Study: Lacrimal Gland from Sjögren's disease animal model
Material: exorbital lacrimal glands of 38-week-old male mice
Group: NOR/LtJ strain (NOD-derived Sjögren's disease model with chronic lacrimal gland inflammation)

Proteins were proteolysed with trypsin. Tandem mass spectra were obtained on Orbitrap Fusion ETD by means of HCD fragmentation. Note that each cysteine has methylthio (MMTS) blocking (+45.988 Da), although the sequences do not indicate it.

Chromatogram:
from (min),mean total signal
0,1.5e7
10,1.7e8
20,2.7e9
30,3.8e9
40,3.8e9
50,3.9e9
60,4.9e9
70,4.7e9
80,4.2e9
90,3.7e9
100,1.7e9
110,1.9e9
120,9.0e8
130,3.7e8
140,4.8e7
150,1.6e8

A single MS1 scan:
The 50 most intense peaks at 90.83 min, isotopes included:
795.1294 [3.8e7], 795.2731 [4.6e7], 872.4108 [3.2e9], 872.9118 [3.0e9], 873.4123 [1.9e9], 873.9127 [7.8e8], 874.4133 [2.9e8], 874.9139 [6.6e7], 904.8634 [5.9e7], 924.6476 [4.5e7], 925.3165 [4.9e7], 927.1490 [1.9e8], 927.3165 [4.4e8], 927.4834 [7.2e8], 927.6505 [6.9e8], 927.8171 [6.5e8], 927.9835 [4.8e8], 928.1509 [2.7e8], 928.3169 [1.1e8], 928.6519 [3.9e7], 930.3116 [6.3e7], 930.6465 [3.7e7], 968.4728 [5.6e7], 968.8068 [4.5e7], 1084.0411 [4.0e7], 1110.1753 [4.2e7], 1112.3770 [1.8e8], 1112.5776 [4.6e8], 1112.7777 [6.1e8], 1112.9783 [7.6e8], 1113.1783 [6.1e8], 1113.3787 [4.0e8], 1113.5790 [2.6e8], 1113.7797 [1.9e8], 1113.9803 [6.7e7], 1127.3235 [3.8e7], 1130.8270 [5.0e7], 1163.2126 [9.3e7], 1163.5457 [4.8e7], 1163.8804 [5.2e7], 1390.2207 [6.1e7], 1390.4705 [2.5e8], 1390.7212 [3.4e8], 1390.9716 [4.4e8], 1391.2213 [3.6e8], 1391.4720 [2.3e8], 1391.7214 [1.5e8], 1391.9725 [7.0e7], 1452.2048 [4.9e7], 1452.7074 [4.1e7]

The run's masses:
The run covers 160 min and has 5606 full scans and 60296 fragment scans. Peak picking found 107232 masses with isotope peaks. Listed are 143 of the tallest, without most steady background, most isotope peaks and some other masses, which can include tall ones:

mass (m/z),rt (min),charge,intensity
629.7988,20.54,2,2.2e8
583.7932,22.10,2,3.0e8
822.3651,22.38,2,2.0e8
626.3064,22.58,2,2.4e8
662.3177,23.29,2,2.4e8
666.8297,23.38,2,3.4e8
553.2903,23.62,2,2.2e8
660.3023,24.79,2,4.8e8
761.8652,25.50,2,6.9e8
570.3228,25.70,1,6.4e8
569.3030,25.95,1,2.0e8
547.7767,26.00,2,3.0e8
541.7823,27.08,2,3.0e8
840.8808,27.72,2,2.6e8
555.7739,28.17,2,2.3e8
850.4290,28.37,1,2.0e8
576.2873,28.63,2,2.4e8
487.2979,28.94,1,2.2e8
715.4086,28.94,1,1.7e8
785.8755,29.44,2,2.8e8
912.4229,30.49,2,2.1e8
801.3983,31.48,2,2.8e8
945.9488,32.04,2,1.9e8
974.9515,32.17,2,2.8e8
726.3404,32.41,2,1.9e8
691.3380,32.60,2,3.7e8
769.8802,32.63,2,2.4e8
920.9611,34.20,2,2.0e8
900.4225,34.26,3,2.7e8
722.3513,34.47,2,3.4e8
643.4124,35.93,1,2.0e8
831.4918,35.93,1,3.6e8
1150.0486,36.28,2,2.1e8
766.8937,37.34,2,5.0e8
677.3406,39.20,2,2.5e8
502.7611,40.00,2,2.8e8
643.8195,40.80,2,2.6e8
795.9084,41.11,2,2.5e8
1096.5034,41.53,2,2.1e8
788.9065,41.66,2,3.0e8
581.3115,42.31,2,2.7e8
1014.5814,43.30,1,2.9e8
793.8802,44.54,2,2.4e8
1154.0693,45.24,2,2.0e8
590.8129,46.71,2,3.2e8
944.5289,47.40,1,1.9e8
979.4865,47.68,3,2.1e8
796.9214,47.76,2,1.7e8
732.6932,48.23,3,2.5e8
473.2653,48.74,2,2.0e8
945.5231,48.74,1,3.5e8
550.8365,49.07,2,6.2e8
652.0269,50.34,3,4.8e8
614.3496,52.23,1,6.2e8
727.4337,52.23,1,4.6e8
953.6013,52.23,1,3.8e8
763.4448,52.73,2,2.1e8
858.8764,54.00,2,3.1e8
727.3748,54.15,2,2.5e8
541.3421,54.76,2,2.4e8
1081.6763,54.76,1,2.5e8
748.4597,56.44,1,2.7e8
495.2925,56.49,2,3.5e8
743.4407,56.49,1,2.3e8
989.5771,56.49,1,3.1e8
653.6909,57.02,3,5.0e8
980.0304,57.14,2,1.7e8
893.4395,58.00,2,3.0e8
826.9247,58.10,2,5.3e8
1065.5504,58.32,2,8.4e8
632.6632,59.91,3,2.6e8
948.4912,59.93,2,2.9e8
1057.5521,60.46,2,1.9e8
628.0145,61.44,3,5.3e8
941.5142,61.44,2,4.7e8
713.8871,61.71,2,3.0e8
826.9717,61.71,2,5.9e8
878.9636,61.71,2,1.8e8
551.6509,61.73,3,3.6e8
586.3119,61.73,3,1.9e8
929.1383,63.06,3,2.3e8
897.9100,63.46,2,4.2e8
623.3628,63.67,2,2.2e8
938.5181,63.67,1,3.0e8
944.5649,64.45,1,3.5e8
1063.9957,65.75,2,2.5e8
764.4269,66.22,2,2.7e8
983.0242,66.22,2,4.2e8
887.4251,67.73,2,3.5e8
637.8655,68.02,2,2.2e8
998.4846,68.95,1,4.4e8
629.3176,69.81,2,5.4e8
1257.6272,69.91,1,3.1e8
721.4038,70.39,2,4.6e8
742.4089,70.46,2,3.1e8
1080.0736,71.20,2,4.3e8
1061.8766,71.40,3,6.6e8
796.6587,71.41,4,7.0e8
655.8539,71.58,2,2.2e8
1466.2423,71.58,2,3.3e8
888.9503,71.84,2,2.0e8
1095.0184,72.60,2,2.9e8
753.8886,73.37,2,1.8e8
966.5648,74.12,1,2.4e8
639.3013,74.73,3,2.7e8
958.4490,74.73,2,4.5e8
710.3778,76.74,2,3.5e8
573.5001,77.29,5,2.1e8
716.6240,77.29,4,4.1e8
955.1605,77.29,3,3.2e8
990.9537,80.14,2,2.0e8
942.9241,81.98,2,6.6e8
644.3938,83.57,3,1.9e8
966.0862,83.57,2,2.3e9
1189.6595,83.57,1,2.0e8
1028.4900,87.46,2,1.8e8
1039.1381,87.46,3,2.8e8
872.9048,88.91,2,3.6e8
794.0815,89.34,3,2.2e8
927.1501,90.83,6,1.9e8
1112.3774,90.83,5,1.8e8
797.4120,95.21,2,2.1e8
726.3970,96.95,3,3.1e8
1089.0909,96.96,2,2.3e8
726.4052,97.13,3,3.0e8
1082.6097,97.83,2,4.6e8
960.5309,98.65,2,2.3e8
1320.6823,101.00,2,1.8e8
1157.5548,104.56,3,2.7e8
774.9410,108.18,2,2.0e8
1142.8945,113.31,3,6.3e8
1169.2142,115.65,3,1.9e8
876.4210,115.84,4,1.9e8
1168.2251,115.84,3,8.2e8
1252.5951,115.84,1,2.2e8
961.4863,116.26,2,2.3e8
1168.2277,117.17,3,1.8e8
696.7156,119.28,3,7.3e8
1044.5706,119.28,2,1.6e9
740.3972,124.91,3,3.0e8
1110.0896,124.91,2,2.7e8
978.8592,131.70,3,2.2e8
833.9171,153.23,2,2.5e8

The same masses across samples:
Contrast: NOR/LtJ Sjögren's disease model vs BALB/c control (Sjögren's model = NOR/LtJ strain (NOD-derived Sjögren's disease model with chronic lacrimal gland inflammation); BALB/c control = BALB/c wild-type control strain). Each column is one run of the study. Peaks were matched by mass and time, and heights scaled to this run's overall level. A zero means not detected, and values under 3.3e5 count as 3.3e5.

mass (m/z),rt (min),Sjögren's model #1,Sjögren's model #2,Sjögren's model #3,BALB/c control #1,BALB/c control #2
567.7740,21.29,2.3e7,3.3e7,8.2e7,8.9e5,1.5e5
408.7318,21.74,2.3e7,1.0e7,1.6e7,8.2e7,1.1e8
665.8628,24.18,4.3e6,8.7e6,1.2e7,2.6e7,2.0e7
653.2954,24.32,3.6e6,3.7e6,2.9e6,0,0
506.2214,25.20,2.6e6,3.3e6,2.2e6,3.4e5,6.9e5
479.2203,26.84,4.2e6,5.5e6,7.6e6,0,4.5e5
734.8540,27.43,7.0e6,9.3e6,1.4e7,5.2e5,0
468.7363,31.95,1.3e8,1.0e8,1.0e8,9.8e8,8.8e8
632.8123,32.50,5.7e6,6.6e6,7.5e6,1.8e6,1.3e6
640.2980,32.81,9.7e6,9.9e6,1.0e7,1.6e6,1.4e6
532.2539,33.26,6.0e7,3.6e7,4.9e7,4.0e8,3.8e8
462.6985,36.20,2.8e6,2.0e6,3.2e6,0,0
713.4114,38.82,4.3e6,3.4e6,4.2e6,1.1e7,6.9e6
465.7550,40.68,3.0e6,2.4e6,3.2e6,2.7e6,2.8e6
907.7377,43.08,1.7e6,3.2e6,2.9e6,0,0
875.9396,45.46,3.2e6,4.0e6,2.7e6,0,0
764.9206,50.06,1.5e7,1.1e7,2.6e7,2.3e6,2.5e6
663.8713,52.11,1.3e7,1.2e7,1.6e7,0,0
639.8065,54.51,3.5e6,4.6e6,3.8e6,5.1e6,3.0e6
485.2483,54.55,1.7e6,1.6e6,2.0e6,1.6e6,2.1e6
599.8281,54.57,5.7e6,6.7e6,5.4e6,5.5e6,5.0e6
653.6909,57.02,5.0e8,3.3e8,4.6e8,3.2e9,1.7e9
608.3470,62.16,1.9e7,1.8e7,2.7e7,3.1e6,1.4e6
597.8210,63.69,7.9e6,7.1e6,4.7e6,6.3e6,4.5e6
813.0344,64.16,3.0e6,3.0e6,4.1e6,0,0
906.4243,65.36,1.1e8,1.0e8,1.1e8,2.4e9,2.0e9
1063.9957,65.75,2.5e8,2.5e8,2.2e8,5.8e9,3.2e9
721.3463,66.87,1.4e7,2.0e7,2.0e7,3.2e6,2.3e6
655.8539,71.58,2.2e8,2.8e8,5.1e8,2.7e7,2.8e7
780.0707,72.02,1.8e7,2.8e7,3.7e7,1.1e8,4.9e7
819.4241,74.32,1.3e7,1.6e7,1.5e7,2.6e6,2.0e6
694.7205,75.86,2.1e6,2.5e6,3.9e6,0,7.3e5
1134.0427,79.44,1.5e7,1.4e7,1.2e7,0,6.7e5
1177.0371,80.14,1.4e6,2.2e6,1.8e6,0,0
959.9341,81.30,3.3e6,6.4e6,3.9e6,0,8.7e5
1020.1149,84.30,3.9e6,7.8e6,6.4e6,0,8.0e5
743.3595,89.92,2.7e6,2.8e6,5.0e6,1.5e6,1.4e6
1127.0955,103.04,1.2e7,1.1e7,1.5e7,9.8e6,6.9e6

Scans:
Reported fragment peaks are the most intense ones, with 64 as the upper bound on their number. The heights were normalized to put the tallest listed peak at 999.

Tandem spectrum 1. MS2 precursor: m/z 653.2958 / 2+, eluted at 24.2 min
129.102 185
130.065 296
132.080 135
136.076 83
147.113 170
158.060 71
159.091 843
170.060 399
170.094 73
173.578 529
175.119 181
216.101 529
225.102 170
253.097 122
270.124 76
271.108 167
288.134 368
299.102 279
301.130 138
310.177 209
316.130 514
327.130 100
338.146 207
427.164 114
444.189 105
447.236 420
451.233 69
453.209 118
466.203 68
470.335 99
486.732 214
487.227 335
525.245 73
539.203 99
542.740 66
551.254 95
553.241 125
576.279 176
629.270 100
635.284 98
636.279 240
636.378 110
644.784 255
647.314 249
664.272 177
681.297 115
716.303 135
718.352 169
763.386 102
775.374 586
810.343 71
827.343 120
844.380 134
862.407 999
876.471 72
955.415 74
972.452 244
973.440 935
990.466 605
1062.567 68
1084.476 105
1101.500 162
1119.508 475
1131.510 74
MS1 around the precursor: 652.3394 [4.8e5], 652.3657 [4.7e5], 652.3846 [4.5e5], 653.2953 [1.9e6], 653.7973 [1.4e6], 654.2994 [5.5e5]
Shortlist:
#1 WEQSGAAEHYK - 99%
Peak annotations: 129.10 = y1-H2O, 136.08 = imm. Y, 147.11 = y1, 159.09 = imm. W, 288.13 = a2, 301.13 = int. HY, 310.18 = y2, 316.13 = b2, 338.15 = int. AEH, 427.16 = b3-NH3, 444.19 = b3, 447.24 = y3, 486.73 = y9-H2O^2+, 487.23 = y9-NH3^2+, 551.25 = y10-H2O^2+, 576.28 = y4, 644.78 = precursor-NH3^2+, 647.31 = y5, 718.35 = y6, 775.37 = y7, 862.41 = y8, 972.45 = y9-H2O, 973.44 = y9-NH3, 990.47 = y9, 1101.50 = y10-H2O, 1119.51 = y10

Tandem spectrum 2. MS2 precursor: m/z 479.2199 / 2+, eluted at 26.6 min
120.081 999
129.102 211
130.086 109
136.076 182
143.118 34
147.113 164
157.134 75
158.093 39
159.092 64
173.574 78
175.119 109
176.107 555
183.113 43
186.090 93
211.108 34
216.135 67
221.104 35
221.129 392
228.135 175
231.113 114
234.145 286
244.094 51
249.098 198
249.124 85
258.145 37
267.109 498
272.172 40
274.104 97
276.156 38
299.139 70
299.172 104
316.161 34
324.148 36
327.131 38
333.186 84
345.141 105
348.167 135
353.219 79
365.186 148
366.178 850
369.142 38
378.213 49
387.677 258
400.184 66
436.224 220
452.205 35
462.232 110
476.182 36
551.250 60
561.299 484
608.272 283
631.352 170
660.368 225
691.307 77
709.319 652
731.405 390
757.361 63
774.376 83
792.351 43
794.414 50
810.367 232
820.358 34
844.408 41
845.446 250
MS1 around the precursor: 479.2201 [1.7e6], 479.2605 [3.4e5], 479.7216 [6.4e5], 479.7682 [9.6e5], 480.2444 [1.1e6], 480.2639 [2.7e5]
Shortlist:
#1 FTTGDAMSK - 99%
Peak annotations: 120.08 = imm. F, 129.10 = y1-H2O, 130.09 = y1-NH3, 147.11 = y1, 216.14 = y2-H2O, 221.13 = a2, 231.11 = b2-H2O, 234.15 = y2, 244.09 = int. GDA, 249.12 = b2, 274.10 = int. TGD, 345.14 = int. TGDA, 365.19 = y3, 436.22 = y4, 551.25 = y5, 608.27 = y6, 691.31 = y7-H2O, 709.32 = y7, 792.35 = y8-H2O, 810.37 = y8

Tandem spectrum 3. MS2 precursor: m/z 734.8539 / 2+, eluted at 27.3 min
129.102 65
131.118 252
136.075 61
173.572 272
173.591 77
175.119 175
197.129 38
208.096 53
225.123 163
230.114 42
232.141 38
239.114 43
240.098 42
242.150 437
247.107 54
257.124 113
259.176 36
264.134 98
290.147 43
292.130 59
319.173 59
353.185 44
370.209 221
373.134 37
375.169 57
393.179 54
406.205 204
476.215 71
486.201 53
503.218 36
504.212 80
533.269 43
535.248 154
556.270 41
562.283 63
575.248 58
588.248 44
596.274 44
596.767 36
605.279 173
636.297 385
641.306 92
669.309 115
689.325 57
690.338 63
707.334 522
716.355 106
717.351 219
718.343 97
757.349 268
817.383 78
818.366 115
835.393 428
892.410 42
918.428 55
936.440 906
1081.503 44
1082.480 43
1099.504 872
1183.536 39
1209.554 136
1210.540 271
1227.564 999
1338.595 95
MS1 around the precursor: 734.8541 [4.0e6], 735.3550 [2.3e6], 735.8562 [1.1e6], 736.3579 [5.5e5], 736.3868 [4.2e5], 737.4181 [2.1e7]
Shortlist:
#1 LQQYTQATESSGR - 99%
Peak annotations: 136.08 = imm. Y, 175.12 = y1, 225.12 = b2-NH3, 230.11 = int. TQ, 232.14 = y2, 242.15 = b2, 257.12 = int. QQ, 264.13 = int. QY-CO, 292.13 = int. QY, 319.17 = y3, 353.19 = b3-NH3, 370.21 = b3, 375.17 = int. QYT-H2O, 393.18 = int. QYT, 406.21 = y4, 533.27 = b4, 535.25 = y5, 605.28 = y11-H2O^2+, 636.30 = y6, 669.31 = y12-H2O^2+, 689.33 = y7-H2O, 707.33 = y7, 817.38 = y8-H2O, 818.37 = y8-NH3, 835.39 = y8, 918.43 = y9-H2O, 936.44 = y9, 1081.50 = y10-H2O, 1082.48 = y10-NH3, 1099.50 = y10, 1209.55 = y11-H2O, 1210.54 = y11-NH3, 1227.56 = y11, 1338.60 = y12-NH3

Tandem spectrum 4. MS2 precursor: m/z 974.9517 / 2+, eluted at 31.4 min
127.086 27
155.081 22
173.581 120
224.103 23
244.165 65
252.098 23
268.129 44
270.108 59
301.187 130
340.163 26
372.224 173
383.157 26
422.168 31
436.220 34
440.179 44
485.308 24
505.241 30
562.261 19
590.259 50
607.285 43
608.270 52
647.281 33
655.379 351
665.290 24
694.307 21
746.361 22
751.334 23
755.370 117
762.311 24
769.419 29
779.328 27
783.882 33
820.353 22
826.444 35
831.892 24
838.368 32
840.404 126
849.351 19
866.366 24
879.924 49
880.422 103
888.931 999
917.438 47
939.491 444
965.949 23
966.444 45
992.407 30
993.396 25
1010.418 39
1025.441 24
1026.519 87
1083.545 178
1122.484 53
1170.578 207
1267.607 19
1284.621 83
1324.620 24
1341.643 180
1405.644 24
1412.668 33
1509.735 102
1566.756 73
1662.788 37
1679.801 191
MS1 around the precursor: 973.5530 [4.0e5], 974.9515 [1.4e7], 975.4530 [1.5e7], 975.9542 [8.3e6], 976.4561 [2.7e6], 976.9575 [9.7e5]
Shortlist:
#1 DGPP[Oxidation]GPAGNSGSP[Oxidation]GNP[Oxidation]GIAGPK - 75%
#2 something unlisted - 25%
Peak annotations: 127.09 = int. GP-CO, 155.08 = int. GP, 244.17 = y2, 252.10 = b3-H2O, 268.13 = int. GPP[Oxidation], 270.11 = b3, 301.19 = y3, 340.16 = int. PAGN, 372.22 = y4, 383.16 = b4, 422.17 = b5-H2O, 436.22 = int. PP[Oxidation]GPA, 440.18 = b5, 485.31 = y5, 590.26 = b7-H2O, 608.27 = b7, 647.28 = b8-H2O, 655.38 = y7, 665.29 = b8, 746.36 = y17-H2O^2+, 751.33 = a9, 755.37 = y17^2+, 762.31 = b9-NH3, 769.42 = y8, 779.33 = b9, 783.88 = y18^2+, 826.44 = y9, 831.89 = y19-NH3^2+, 838.37 = a10, 840.40 = y19^2+, 866.37 = b10, 879.92 = y20-H2O^2+, 880.42 = y20-NH3^2+, 888.93 = y20^2+, 917.44 = y21^2+, 939.49 = y10, 965.95 = precursor-H2O^2+, 966.44 = precursor-NH3^2+, 992.41 = b12-H2O, 993.40 = b12-NH3, 1010.42 = b12, 1026.52 = y11, 1083.55 = y12, 1170.58 = y13, 1284.62 = y14, 1324.62 = y15-NH3, 1341.64 = y15, 1412.67 = y16, 1509.74 = y17, 1566.76 = y18, 1662.79 = y19-NH3, 1679.80 = y19

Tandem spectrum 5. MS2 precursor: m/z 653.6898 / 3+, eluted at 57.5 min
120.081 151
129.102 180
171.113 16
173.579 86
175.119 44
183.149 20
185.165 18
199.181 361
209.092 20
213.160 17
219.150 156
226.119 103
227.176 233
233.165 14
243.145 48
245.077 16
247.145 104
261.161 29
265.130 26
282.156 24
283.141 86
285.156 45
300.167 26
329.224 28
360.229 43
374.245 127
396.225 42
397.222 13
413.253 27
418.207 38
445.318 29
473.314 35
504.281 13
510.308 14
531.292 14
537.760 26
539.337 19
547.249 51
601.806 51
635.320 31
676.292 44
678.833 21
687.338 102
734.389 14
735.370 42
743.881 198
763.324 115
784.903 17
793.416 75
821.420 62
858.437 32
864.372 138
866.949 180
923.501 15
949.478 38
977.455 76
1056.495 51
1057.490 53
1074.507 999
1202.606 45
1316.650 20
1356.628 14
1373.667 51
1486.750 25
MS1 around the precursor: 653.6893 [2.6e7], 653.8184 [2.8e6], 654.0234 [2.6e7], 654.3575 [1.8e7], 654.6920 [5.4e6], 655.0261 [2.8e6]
Shortlist:
#1 LIFVLGNKPLTSEENER - 99%
Peak annotations: 120.08 = imm. F, 171.11 = int. LG, 175.12 = y1, 185.17 = int. VL-CO, 199.18 = a2, 213.16 = int. VL, 219.15 = int. FV-CO, 227.18 = b2, 233.17 = int. IF-CO, 243.15 = int. NK, 247.15 = int. FV, 261.16 = int. IF, 285.16 = int. LGN, 300.17 = int. GNK, 360.23 = int. IFV, 374.25 = b3, 397.22 = int. GNKP, 413.25 = int. LGNK, 418.21 = y3, 445.32 = a4, 473.31 = b4, 537.76 = y9^2+, 547.25 = y4, 601.81 = y10^2+, 676.29 = y5, 687.34 = y12^2+, 735.37 = y13-NH3^2+, 743.88 = y13^2+, 763.32 = y6, 784.90 = y14-NH3^2+, 793.42 = y14^2+, 858.44 = y15-NH3^2+, 864.37 = y7, 866.95 = y15^2+, 977.46 = y8, 1056.50 = y9-H2O, 1057.49 = y9-NH3, 1074.51 = y9, 1202.61 = y10, 1316.65 = y11, 1373.67 = y12, 1486.75 = y13
Likely interfering peptide: EDIQSVMTEVR/2 at m/z 653.82, with 245.08 = b2, 504.28 = y4, 635.32 = y5, 734.39 = y6, 821.42 = y7, 949.48 = y8

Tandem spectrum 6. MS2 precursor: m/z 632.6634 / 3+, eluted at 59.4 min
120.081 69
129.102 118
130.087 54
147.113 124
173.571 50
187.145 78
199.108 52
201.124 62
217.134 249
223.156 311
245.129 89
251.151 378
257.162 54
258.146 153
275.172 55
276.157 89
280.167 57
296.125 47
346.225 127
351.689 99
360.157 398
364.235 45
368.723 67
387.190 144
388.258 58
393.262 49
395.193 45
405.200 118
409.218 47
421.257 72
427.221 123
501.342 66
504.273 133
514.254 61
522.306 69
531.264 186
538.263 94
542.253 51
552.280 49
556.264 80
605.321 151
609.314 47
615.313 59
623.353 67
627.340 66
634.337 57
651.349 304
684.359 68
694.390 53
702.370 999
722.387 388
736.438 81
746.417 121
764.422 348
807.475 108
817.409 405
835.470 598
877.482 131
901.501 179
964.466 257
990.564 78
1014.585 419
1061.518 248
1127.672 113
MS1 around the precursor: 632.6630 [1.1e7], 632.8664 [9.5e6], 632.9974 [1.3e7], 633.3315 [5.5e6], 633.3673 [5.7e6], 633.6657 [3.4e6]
Shortlist:
#1 IGLHTELAPFDPTVEEK - 99%
Peak annotations: 120.08 = imm. F, 129.10 = y1-H2O, 130.09 = y1-NH3, 147.11 = y1, 199.11 = int. PT, 201.12 = int. TV, 217.13 = int. PF-CO, 245.13 = int. PF, 258.15 = y2-H2O, 276.16 = y2, 351.69 = y6^2+, 360.16 = int. PFD, 387.19 = y3-H2O, 393.26 = a4, 405.20 = y3, 421.26 = b4, 427.22 = int. PTVE, 504.27 = y4, 522.31 = b5, 531.26 = y9^2+, 556.26 = int. PTVEE, 605.32 = y5, 623.35 = a6, 651.35 = b6, 684.36 = y6-H2O, 702.37 = y6, 746.42 = b7-H2O, 807.48 = a8, 835.47 = b8, 964.47 = y8, 1061.52 = y9
Likely interfering peptide: HLLGVEDLLQK/2 at m/z 632.87, with 251.15 = b2, 275.17 = y2, 364.24 = b3, 388.26 = y3, 501.34 = y4, 877.48 = b8, 901.50 = y8, 990.56 = b9, 1014.59 = y9, 1127.67 = y10

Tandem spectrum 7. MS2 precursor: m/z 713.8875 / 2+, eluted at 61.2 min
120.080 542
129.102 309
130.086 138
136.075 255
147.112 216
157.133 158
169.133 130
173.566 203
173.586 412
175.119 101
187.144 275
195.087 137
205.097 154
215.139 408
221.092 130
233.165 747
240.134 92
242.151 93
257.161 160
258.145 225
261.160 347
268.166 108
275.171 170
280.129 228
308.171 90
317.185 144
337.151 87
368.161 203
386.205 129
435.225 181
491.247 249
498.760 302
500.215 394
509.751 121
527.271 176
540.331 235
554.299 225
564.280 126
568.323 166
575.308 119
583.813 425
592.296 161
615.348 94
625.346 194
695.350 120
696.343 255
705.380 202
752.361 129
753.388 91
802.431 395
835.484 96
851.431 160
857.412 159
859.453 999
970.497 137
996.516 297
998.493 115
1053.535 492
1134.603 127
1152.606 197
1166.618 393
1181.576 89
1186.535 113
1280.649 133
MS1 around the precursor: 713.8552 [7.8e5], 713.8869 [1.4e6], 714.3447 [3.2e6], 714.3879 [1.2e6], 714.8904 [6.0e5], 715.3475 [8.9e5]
Shortlist:
#1 FILGHGPLTSEQK - 99%
Peak annotations: 120.08 = imm. F, 129.10 = y1-H2O, 130.09 = y1-NH3, 147.11 = y1, 187.14 = int. LT-CO, 195.09 = int. GH, 215.14 = int. LT, 233.17 = a2, 257.16 = y2-H2O, 258.15 = y2-NH3, 261.16 = b2, 268.17 = int. GPL, 275.17 = y2, 308.17 = int. LGH, 386.21 = y3-H2O, 491.25 = y4, 498.76 = y9^2+, 527.27 = y10^2+, 540.33 = a5, 568.32 = b5, 583.81 = y11^2+, 592.30 = y5, 625.35 = b6, 705.38 = y6, 802.43 = y7, 835.48 = b8, 859.45 = y8, 996.52 = y9, 1053.54 = y10, 1134.60 = b11-H2O, 1152.61 = b11, 1166.62 = y11

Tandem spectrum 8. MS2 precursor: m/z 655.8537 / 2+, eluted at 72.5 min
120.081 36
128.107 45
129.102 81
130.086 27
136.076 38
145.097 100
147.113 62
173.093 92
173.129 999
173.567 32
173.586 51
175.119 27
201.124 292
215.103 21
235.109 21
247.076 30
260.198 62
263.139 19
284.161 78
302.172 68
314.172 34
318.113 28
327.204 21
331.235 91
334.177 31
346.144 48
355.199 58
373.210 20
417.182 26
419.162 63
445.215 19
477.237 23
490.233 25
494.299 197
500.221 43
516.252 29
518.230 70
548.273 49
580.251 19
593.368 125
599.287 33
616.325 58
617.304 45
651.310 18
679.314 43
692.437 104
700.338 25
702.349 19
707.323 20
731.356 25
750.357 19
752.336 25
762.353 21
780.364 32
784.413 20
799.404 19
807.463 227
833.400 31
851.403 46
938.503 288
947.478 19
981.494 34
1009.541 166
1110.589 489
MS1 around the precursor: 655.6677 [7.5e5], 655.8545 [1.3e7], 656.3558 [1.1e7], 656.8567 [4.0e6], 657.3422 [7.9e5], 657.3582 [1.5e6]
Shortlist:
#1 TVTAMDVVYALK - 99%
Peak annotations: 129.10 = y1-H2O, 130.09 = y1-NH3, 136.08 = imm. Y, 145.10 = int. TA-CO, 147.11 = y1, 173.09 = int. TA, 173.13 = a2, 201.12 = b2, 215.10 = int. DV, 235.11 = int. YA, 247.08 = int. MD, 260.20 = y2, 263.14 = int. VY, 284.16 = b3-H2O, 302.17 = b3, 314.17 = int. DVV, 318.11 = int. AMD, 331.24 = y3, 334.18 = int. VYA, 346.14 = int. MDV, 355.20 = b4-H2O, 373.21 = b4, 417.18 = int. AMDV, 419.16 = int. TAMD, 445.22 = int. MDVV, 477.24 = int. DVVY, 494.30 = y4, 593.37 = y5, 692.44 = y6, 700.34 = b7-H2O, 799.40 = b8-H2O, 807.46 = y7, 938.50 = y8, 1009.54 = y9, 1110.59 = y10

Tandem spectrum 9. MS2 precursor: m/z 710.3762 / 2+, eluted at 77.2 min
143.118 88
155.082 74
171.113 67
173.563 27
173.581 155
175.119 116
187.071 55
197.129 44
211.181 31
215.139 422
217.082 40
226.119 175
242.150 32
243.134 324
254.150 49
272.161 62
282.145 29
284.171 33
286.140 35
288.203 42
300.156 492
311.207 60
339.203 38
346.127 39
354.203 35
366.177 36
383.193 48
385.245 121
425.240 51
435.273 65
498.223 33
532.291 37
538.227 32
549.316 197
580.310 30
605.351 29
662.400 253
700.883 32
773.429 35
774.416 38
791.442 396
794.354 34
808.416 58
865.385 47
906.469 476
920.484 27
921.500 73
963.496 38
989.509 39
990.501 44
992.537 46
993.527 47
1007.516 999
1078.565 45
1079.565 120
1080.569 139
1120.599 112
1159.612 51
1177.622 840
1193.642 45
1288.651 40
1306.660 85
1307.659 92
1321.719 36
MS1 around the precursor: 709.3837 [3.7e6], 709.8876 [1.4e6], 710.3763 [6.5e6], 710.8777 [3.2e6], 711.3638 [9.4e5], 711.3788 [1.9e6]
Shortlist:
#1 LEGLTDEINFLR - 99%
Peak annotations: 143.12 = int. GL-CO, 171.11 = int. GL, 175.12 = y1, 187.07 = int. EG, 215.14 = a2, 217.08 = int. TD, 243.13 = b2, 272.16 = a3, 282.15 = b3-H2O, 288.20 = y2, 300.16 = b3, 346.13 = int. TDE, 435.27 = y3, 532.29 = y4-NH3, 549.32 = y4, 580.31 = y10-H2O^2+, 662.40 = y5, 773.43 = y6-H2O, 774.42 = y6-NH3, 791.44 = y6, 906.47 = y7, 989.51 = y8-H2O, 1007.52 = y8, 1120.60 = y9, 1159.61 = y10-H2O, 1177.62 = y10, 1288.65 = y11-H2O, 1306.66 = y11, 1307.66 = y11 13C

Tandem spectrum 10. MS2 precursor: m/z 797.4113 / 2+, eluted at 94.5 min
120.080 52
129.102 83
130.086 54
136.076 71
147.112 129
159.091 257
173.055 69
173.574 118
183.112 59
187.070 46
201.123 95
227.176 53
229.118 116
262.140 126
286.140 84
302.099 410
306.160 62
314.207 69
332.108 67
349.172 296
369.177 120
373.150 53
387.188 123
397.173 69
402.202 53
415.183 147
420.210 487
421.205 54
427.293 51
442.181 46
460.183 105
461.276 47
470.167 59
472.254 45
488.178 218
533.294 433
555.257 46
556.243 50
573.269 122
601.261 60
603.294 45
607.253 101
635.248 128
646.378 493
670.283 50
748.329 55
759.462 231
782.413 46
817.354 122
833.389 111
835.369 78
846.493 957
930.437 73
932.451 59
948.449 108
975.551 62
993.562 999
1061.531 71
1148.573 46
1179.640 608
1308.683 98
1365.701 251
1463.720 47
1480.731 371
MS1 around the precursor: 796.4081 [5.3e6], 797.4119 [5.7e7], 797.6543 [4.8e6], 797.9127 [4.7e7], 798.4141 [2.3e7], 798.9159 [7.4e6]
Shortlist:
#1 IN[Deamidated]GEWFSILLASDK - 99%
Peak annotations: 120.08 = imm. F, 129.10 = y1-H2O, 130.09 = y1-NH3, 147.11 = y1, 159.09 = imm. W, 173.06 = int. N[Deamidated]G, 187.07 = int. GE, 201.12 = a2, 227.18 = int. IL, 229.12 = b2, 262.14 = y2, 286.14 = b3, 302.10 = int. N[Deamidated]GE, 314.21 = int. SIL, 349.17 = y3, 373.15 = int. GEW, 387.19 = a4, 397.17 = b4-H2O, 402.20 = y4-H2O, 415.18 = b4, 420.21 = y4, 427.29 = int. SILL, 461.28 = int. FSIL, 488.18 = int. N[Deamidated]GEW, 533.29 = y5, 573.27 = a5, 601.26 = b5, 646.38 = y6, 748.33 = b6, 759.46 = y7, 817.35 = b7-H2O, 835.37 = b7, 846.49 = y8, 930.44 = b8-H2O, 948.45 = b8, 975.55 = y9-H2O, 993.56 = y9, 1061.53 = b9, 1179.64 = y10, 1308.68 = y11, 1365.70 = y12, 1480.73 = y13

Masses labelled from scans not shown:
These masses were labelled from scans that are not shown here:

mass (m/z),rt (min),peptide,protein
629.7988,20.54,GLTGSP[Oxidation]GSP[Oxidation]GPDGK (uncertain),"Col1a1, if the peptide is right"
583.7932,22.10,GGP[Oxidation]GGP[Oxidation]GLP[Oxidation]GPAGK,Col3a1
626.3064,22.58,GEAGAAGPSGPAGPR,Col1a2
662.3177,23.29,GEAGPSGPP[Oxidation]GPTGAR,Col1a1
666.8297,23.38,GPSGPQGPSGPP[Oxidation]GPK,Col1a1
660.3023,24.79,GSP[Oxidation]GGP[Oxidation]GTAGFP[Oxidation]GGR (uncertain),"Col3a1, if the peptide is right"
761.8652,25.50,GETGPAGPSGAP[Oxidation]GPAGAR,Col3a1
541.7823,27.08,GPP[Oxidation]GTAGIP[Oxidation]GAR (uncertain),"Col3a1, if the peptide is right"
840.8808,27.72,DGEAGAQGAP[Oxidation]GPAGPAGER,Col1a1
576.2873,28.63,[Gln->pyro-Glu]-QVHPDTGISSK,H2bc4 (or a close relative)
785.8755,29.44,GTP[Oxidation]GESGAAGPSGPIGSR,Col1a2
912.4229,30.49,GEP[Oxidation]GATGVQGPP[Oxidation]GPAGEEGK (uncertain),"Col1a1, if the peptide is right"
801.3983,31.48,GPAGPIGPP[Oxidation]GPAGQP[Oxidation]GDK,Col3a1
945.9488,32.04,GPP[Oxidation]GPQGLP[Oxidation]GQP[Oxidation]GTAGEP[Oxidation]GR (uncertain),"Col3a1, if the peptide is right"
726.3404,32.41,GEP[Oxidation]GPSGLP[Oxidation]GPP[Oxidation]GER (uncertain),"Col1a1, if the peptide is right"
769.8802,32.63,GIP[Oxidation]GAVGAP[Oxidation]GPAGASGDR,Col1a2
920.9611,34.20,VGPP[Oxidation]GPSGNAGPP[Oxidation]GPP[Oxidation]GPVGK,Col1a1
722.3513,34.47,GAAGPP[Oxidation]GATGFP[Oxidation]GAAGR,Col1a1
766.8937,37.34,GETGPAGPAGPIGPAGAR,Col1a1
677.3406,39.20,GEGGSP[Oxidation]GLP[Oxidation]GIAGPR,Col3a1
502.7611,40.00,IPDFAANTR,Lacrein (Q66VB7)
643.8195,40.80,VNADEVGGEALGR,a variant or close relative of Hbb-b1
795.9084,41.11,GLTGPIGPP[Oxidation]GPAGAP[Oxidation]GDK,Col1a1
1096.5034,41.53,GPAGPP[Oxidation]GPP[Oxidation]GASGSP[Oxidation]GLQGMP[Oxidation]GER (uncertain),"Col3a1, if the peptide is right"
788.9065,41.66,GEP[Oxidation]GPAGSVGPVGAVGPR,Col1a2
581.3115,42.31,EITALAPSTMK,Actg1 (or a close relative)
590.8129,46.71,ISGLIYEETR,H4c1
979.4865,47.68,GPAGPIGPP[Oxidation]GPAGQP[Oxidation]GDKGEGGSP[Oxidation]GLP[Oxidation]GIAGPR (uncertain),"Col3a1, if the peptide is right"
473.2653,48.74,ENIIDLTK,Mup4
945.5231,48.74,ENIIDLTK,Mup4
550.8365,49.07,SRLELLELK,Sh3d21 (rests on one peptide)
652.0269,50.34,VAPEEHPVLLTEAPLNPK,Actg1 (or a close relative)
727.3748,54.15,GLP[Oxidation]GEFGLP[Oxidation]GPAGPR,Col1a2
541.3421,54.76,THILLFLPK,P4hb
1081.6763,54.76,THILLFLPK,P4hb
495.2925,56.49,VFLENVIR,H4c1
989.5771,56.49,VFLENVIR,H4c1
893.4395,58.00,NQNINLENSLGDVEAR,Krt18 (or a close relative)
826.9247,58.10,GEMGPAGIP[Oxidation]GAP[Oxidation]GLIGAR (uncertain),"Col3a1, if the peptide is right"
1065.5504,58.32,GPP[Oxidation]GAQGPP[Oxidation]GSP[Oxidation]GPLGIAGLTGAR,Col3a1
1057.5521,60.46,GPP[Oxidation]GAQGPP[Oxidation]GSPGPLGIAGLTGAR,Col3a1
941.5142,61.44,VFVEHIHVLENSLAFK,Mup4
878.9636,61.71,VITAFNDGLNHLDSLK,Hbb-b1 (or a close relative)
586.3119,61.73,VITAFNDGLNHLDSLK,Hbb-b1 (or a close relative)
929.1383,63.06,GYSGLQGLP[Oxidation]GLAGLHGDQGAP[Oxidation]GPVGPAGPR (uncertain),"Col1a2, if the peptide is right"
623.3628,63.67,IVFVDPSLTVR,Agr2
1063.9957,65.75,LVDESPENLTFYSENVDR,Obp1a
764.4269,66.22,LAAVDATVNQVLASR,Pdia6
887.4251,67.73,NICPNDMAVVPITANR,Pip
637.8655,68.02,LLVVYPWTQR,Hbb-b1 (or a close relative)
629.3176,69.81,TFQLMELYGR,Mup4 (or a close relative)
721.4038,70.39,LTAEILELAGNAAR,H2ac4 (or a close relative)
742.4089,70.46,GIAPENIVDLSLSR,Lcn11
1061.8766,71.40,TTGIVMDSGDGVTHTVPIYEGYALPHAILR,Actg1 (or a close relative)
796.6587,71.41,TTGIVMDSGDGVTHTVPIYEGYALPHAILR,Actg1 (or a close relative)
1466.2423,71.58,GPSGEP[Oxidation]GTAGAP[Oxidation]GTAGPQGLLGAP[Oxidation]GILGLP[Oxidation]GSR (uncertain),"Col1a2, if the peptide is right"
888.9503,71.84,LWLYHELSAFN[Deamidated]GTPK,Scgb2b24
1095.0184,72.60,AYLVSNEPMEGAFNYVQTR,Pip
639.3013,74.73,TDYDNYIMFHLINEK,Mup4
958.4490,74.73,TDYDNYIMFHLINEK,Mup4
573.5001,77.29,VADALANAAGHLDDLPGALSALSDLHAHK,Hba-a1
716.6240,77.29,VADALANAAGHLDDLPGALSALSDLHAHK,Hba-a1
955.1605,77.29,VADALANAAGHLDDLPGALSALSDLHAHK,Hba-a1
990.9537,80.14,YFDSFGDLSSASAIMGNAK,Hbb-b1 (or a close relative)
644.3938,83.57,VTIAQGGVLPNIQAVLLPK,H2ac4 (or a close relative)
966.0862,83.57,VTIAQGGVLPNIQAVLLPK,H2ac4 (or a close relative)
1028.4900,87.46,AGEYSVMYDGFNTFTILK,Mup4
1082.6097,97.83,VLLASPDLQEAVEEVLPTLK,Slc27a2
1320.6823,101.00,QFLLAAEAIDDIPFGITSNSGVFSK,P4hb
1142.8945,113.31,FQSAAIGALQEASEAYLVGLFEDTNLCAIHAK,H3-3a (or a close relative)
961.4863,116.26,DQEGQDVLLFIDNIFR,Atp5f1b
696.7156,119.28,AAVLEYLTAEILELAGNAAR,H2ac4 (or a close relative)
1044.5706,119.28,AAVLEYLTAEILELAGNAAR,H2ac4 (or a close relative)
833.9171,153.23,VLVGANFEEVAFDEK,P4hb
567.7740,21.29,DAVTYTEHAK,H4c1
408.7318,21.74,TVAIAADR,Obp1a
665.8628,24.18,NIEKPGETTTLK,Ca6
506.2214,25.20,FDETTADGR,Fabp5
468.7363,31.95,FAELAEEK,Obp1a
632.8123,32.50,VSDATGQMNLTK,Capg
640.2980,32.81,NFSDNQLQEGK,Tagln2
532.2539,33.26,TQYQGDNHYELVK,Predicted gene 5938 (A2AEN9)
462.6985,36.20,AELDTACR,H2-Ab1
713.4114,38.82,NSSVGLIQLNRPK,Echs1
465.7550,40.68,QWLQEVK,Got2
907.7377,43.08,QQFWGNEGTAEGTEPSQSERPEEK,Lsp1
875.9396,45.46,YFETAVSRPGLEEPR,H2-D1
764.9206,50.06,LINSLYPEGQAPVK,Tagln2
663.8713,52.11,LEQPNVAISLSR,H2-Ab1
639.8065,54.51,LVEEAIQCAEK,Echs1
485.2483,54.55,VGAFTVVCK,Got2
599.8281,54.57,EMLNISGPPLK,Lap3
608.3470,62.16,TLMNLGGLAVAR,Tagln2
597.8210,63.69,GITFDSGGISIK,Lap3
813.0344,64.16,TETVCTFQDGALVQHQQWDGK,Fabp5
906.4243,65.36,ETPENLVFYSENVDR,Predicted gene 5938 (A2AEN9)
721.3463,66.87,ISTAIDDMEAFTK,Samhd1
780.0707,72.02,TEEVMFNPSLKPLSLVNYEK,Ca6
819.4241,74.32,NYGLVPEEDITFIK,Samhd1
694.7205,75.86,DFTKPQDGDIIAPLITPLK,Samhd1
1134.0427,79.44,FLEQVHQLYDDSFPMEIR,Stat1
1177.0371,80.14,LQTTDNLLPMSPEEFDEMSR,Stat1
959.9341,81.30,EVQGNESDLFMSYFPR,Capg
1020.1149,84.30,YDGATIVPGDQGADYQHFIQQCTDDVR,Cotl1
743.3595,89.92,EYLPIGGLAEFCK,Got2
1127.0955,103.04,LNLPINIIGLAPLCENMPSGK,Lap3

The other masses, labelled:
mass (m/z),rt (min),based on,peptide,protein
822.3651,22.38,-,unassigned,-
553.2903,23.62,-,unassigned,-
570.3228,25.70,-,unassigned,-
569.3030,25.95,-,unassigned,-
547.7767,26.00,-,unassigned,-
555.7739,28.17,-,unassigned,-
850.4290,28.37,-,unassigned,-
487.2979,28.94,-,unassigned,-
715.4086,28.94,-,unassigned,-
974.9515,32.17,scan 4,DGPP[Oxidation]GPAGNSGSP[Oxidation]GNP[Oxidation]GIAGPK (uncertain),"Col3a1, if the peptide is right"
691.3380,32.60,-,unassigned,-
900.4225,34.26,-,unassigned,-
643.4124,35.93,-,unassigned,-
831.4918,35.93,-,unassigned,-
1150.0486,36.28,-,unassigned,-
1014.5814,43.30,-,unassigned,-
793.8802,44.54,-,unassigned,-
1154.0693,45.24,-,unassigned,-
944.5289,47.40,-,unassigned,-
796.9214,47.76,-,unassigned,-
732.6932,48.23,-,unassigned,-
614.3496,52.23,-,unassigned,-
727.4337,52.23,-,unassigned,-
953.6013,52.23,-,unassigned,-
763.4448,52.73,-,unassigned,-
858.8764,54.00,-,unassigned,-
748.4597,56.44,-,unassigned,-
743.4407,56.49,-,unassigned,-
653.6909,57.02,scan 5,LIFVLGNKPLTSEENER,Predicted gene 5938 (A2AEN9)
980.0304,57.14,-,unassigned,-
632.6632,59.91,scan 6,IGLHTELAPFDPTVEEK,Scgb2b2
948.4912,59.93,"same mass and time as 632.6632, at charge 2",IGLHTELAPFDPTVEEK,Scgb2b2
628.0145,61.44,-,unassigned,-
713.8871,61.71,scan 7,FILGHGPLTSEQK,Obp1a
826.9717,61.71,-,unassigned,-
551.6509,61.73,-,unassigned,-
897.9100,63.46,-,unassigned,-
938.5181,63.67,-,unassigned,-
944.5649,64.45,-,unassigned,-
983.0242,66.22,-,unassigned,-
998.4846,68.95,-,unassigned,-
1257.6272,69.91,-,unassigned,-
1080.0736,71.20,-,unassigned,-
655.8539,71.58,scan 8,TVTAMDVVYALK,H4c1
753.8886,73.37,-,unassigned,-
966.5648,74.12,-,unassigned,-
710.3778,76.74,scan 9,LEGLTDEINFLR,Krt8 (or a close relative)
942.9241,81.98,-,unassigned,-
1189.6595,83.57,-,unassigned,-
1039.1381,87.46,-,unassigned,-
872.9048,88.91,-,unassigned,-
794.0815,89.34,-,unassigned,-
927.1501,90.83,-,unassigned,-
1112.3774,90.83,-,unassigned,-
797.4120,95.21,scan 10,IN[Deamidated]GEWFSILLASDK,Mup4
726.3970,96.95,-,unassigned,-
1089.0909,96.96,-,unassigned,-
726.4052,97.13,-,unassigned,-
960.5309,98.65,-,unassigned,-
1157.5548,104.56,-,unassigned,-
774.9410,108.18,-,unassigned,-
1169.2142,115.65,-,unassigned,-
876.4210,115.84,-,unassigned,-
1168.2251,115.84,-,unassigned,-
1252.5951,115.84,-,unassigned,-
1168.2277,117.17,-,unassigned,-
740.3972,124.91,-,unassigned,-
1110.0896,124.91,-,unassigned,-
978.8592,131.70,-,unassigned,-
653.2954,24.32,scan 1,WEQSGAAEHYK,H2-D1
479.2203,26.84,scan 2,FTTGDAMSK,Cotl1
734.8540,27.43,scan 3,LQQYTQATESSGR,Lsp1

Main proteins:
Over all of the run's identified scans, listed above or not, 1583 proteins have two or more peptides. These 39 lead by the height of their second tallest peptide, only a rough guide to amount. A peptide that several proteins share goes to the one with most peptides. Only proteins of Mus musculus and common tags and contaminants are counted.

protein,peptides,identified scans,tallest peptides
"Histone H2A type 1-B (H2ac4, C0HKE1) (or a close relative)",21,108,2.0e9 1.6e9 4.6e8
"Collagen alpha-1(III) chain (Col3a1, P08121)",43,148,8.4e8 6.9e8 5.3e8
"Actin, cytoplasmic 2 (Actg1, P63260)",51,496,8.4e8 6.6e8 4.8e8
"Histone H2B type 1-C/E/G (H2bc4, Q6ZWY9) (or a close relative)",14,73,3.2e9 6.2e8 2.4e8
"Major urinary protein 4 (Mup4, P11590)",30,623,5.4e8 4.7e8 4.5e8
"Collagen alpha-1(I) chain (Col1a1, P11087)",38,168,5.0e8 3.4e8 3.4e8
"Collagen alpha-2(I) chain (Col1a2, Q01149)",47,132,4.2e8 3.3e8 3.0e8
"Histone H4 (H4c1, P62806)",14,87,3.5e8 3.2e8 2.4e8
"Odorant-binding protein 1a (Obp1a, Q9D3H2)",23,176,5.5e8 3.0e8 2.5e8
"Prolactin-inducible protein homolog (Pip, P02816)",12,292,3.5e8 2.9e8 7.7e7
"Protein disulfide-isomerase (P4hb, P09103)",51,494,4.0e8 2.5e8 2.4e8
"Keratin, type I cytoskeletal 18 (Krt18, P05784)",30,121,3.0e8 2.2e8 1.7e8
"Hemoglobin subunit beta-1 (Hbb-b1, P02088)",27,66,2.6e8 2.2e8 2.0e8
"Keratin, type II cytoskeletal 8 (Krt8, P11679)",39,194,3.5e8 2.0e8 1.6e8
"ATP synthase F(1) complex catalytic subunit beta, mitochondrial (Atp5f1b, P56480)",35,176,2.3e8 2.0e8 8.1e7
"Protein disulfide-isomerase A3 (Pdia3, P27773)",44,109,2.7e8 1.6e8 1.3e8
"Long-chain fatty acid transport protein 2 (Slc27a2, O35488)",42,221,4.6e8 1.5e8 1.3e8
"Endoplasmic reticulum chaperone BiP (Hspa5, P20029)",43,216,3.2e8 1.5e8 1.5e8
"Lipase (Lipo1, F6WYC8)",29,125,1.2e8 1.2e8 8.6e7
"Secretoglobin family 2B member 2 (Scgb2b2, Q6UGQ3)",6,102,2.6e8 1.2e8 3.7e7
"ATP synthase F(1) complex subunit alpha, mitochondrial (Atp5f1a, Q03265)",25,79,1.2e8 1.2e8 7.4e7
"Elongation factor 1-alpha 1 (Eef1a1, P10126)",35,265,1.1e8 1.1e8 8.0e7
"Anterior gradient protein 2 homolog (Agr2, O88312)",8,138,2.2e8 1.1e8 5.1e7
"Predicted gene 5938 (Gm5938, A2AEN9)",15,76,5.0e8 1.1e8 6.0e7
"Histone H3.3 (H3-3a, P84244) (or a close relative)",20,108,6.3e8 1.0e8 7.0e7
"14-3-3 protein zeta/delta (Ywhaz, P63101)",16,37,1.4e8 9.6e7 5.3e7
"Histone H1.3 (H1-3, P43277)",10,21,3.1e8 9.5e7 8.2e7
"Peroxiredoxin-1 (Prdx1, P35700)",11,25,1.1e8 9.4e7 4.0e7
"Histone H2A type 2-A (Hist2h2aa1, Q6GSS7) (or a close relative)",5,40,2.8e8 9.3e7 3.8e6
"Lactoperoxidase (Lpo, Q5SW46)",41,176,1.1e8 8.7e7 7.6e7
"Myosin-9 (Myh9, Q8VDD5)",71,132,1.2e8 8.7e7 7.3e7
"Lipocalin 11 (Lcn11, A2BHR2)",13,43,3.1e8 8.5e7 6.4e7
"Protein LEG1 homolog (Leg1, Q8C6C9)",10,250,1.0e8 8.4e7 3.4e7
"Protein disulfide-isomerase A6 (Pdia6, Q922R8)",13,30,2.7e8 8.1e7 5.1e7
"Keratin, type II cytoskeletal 1 (KRT1, P04264, Homo sapiens), a common contaminant",21,45,9.1e7 8.0e7 6.8e7
"Tubulin alpha-1A chain (Tuba1a, P68369) (or a close relative)",18,74,8.8e7 7.7e7 3.3e7
"Glyceraldehyde-3-phosphate dehydrogenase (Gapdh, P16858)",20,69,9.6e7 7.7e7 6.9e7
"Trypsin (P00761, Sus scrofa), a common contaminant",8,27,1.4e8 7.6e7 4.8e7
"Endoplasmin (Hsp90b1, P08113)",43,119,8.6e7 7.4e7 3.5e7

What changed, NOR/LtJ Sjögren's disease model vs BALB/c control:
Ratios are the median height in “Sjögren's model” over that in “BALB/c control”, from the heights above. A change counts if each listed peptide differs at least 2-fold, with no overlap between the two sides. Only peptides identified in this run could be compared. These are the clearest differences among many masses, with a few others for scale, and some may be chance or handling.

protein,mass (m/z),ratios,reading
"Histone H4 (H4c1, P62806)","655.8539, 567.7740","10, 54",more in Sjögren's model
"Ig-like domain-containing protein (H2-Ab1, Q3TBE1)","663.8713, 462.6985","over 39, over 8.5","more in Sjögren's model, not detected in BALB/c control"
"Signal transducer and activator of transcription 1 (Stat1, P42225)","1134.0427, 1177.0371","28, over 5.5",more in Sjögren's model
"Lymphocyte-specific protein 1 (Lsp1, P19973)","734.8540, 907.7377","over 22, over 8.8",more in Sjögren's model
"Coactosin-like protein (Cotl1, Q9CQI6)","479.2203, 1020.1149","over 14, 11",more in Sjögren's model
"H-2 class I histocompatibility antigen, D-B alpha chain (H2-D1, P01899)","653.2954, 875.9396","over 11, over 9.7","more in Sjögren's model, not detected in BALB/c control"
"Fatty acid-binding protein 5 (Fabp5, Q05816)","813.0344, 506.2214","over 9.1, 5",more in Sjögren's model
"Transgelin-2 (Tagln2, Q9WVA4)","608.3470, 764.9206, 640.2980","8.4, 6.2, 6.6",more in Sjögren's model
"Deoxynucleoside triphosphate triphosphohydrolase SAMHD1 (Samhd1, Q60710)","721.3463, 819.4241, 694.7205","7.3, 6.5, 4.7",more in Sjögren's model
"Macrophage-capping protein (Capg, Q99LB4)","632.8123, 959.9341","4.3, 6.5",more in Sjögren's model
"Cytosol aminopeptidase (Lap3, Q9CPY7)","1127.0955, 597.8210, 599.8281","1.4, 1.3, 1.1",not clearly different
"Aspartate aminotransferase, mitochondrial (Got2, P05202)","465.7550, 743.3595, 485.2483","1.1, 1.9, 0.92",not clearly different
"Enoyl-CoA hydratase, mitochondrial (Echs1, Q8BH95)","713.4114, 639.8065","0.47, 0.94",not clearly different
"Carbonic anhydrase 6 (Ca6, P18761)","780.0707, 665.8628","0.35, 0.38",less in Sjögren's model
"Predicted gene 5938 (Gm5938, A2AEN9)","653.6909, 906.4243, 532.2539","0.19, 0.05, 0.13",less in Sjögren's model
"Odorant-binding protein 1a (Obp1a, Q9D3H2)","1063.9957, 468.7363, 408.7318","0.056, 0.11, 0.17",less in Sjögren's model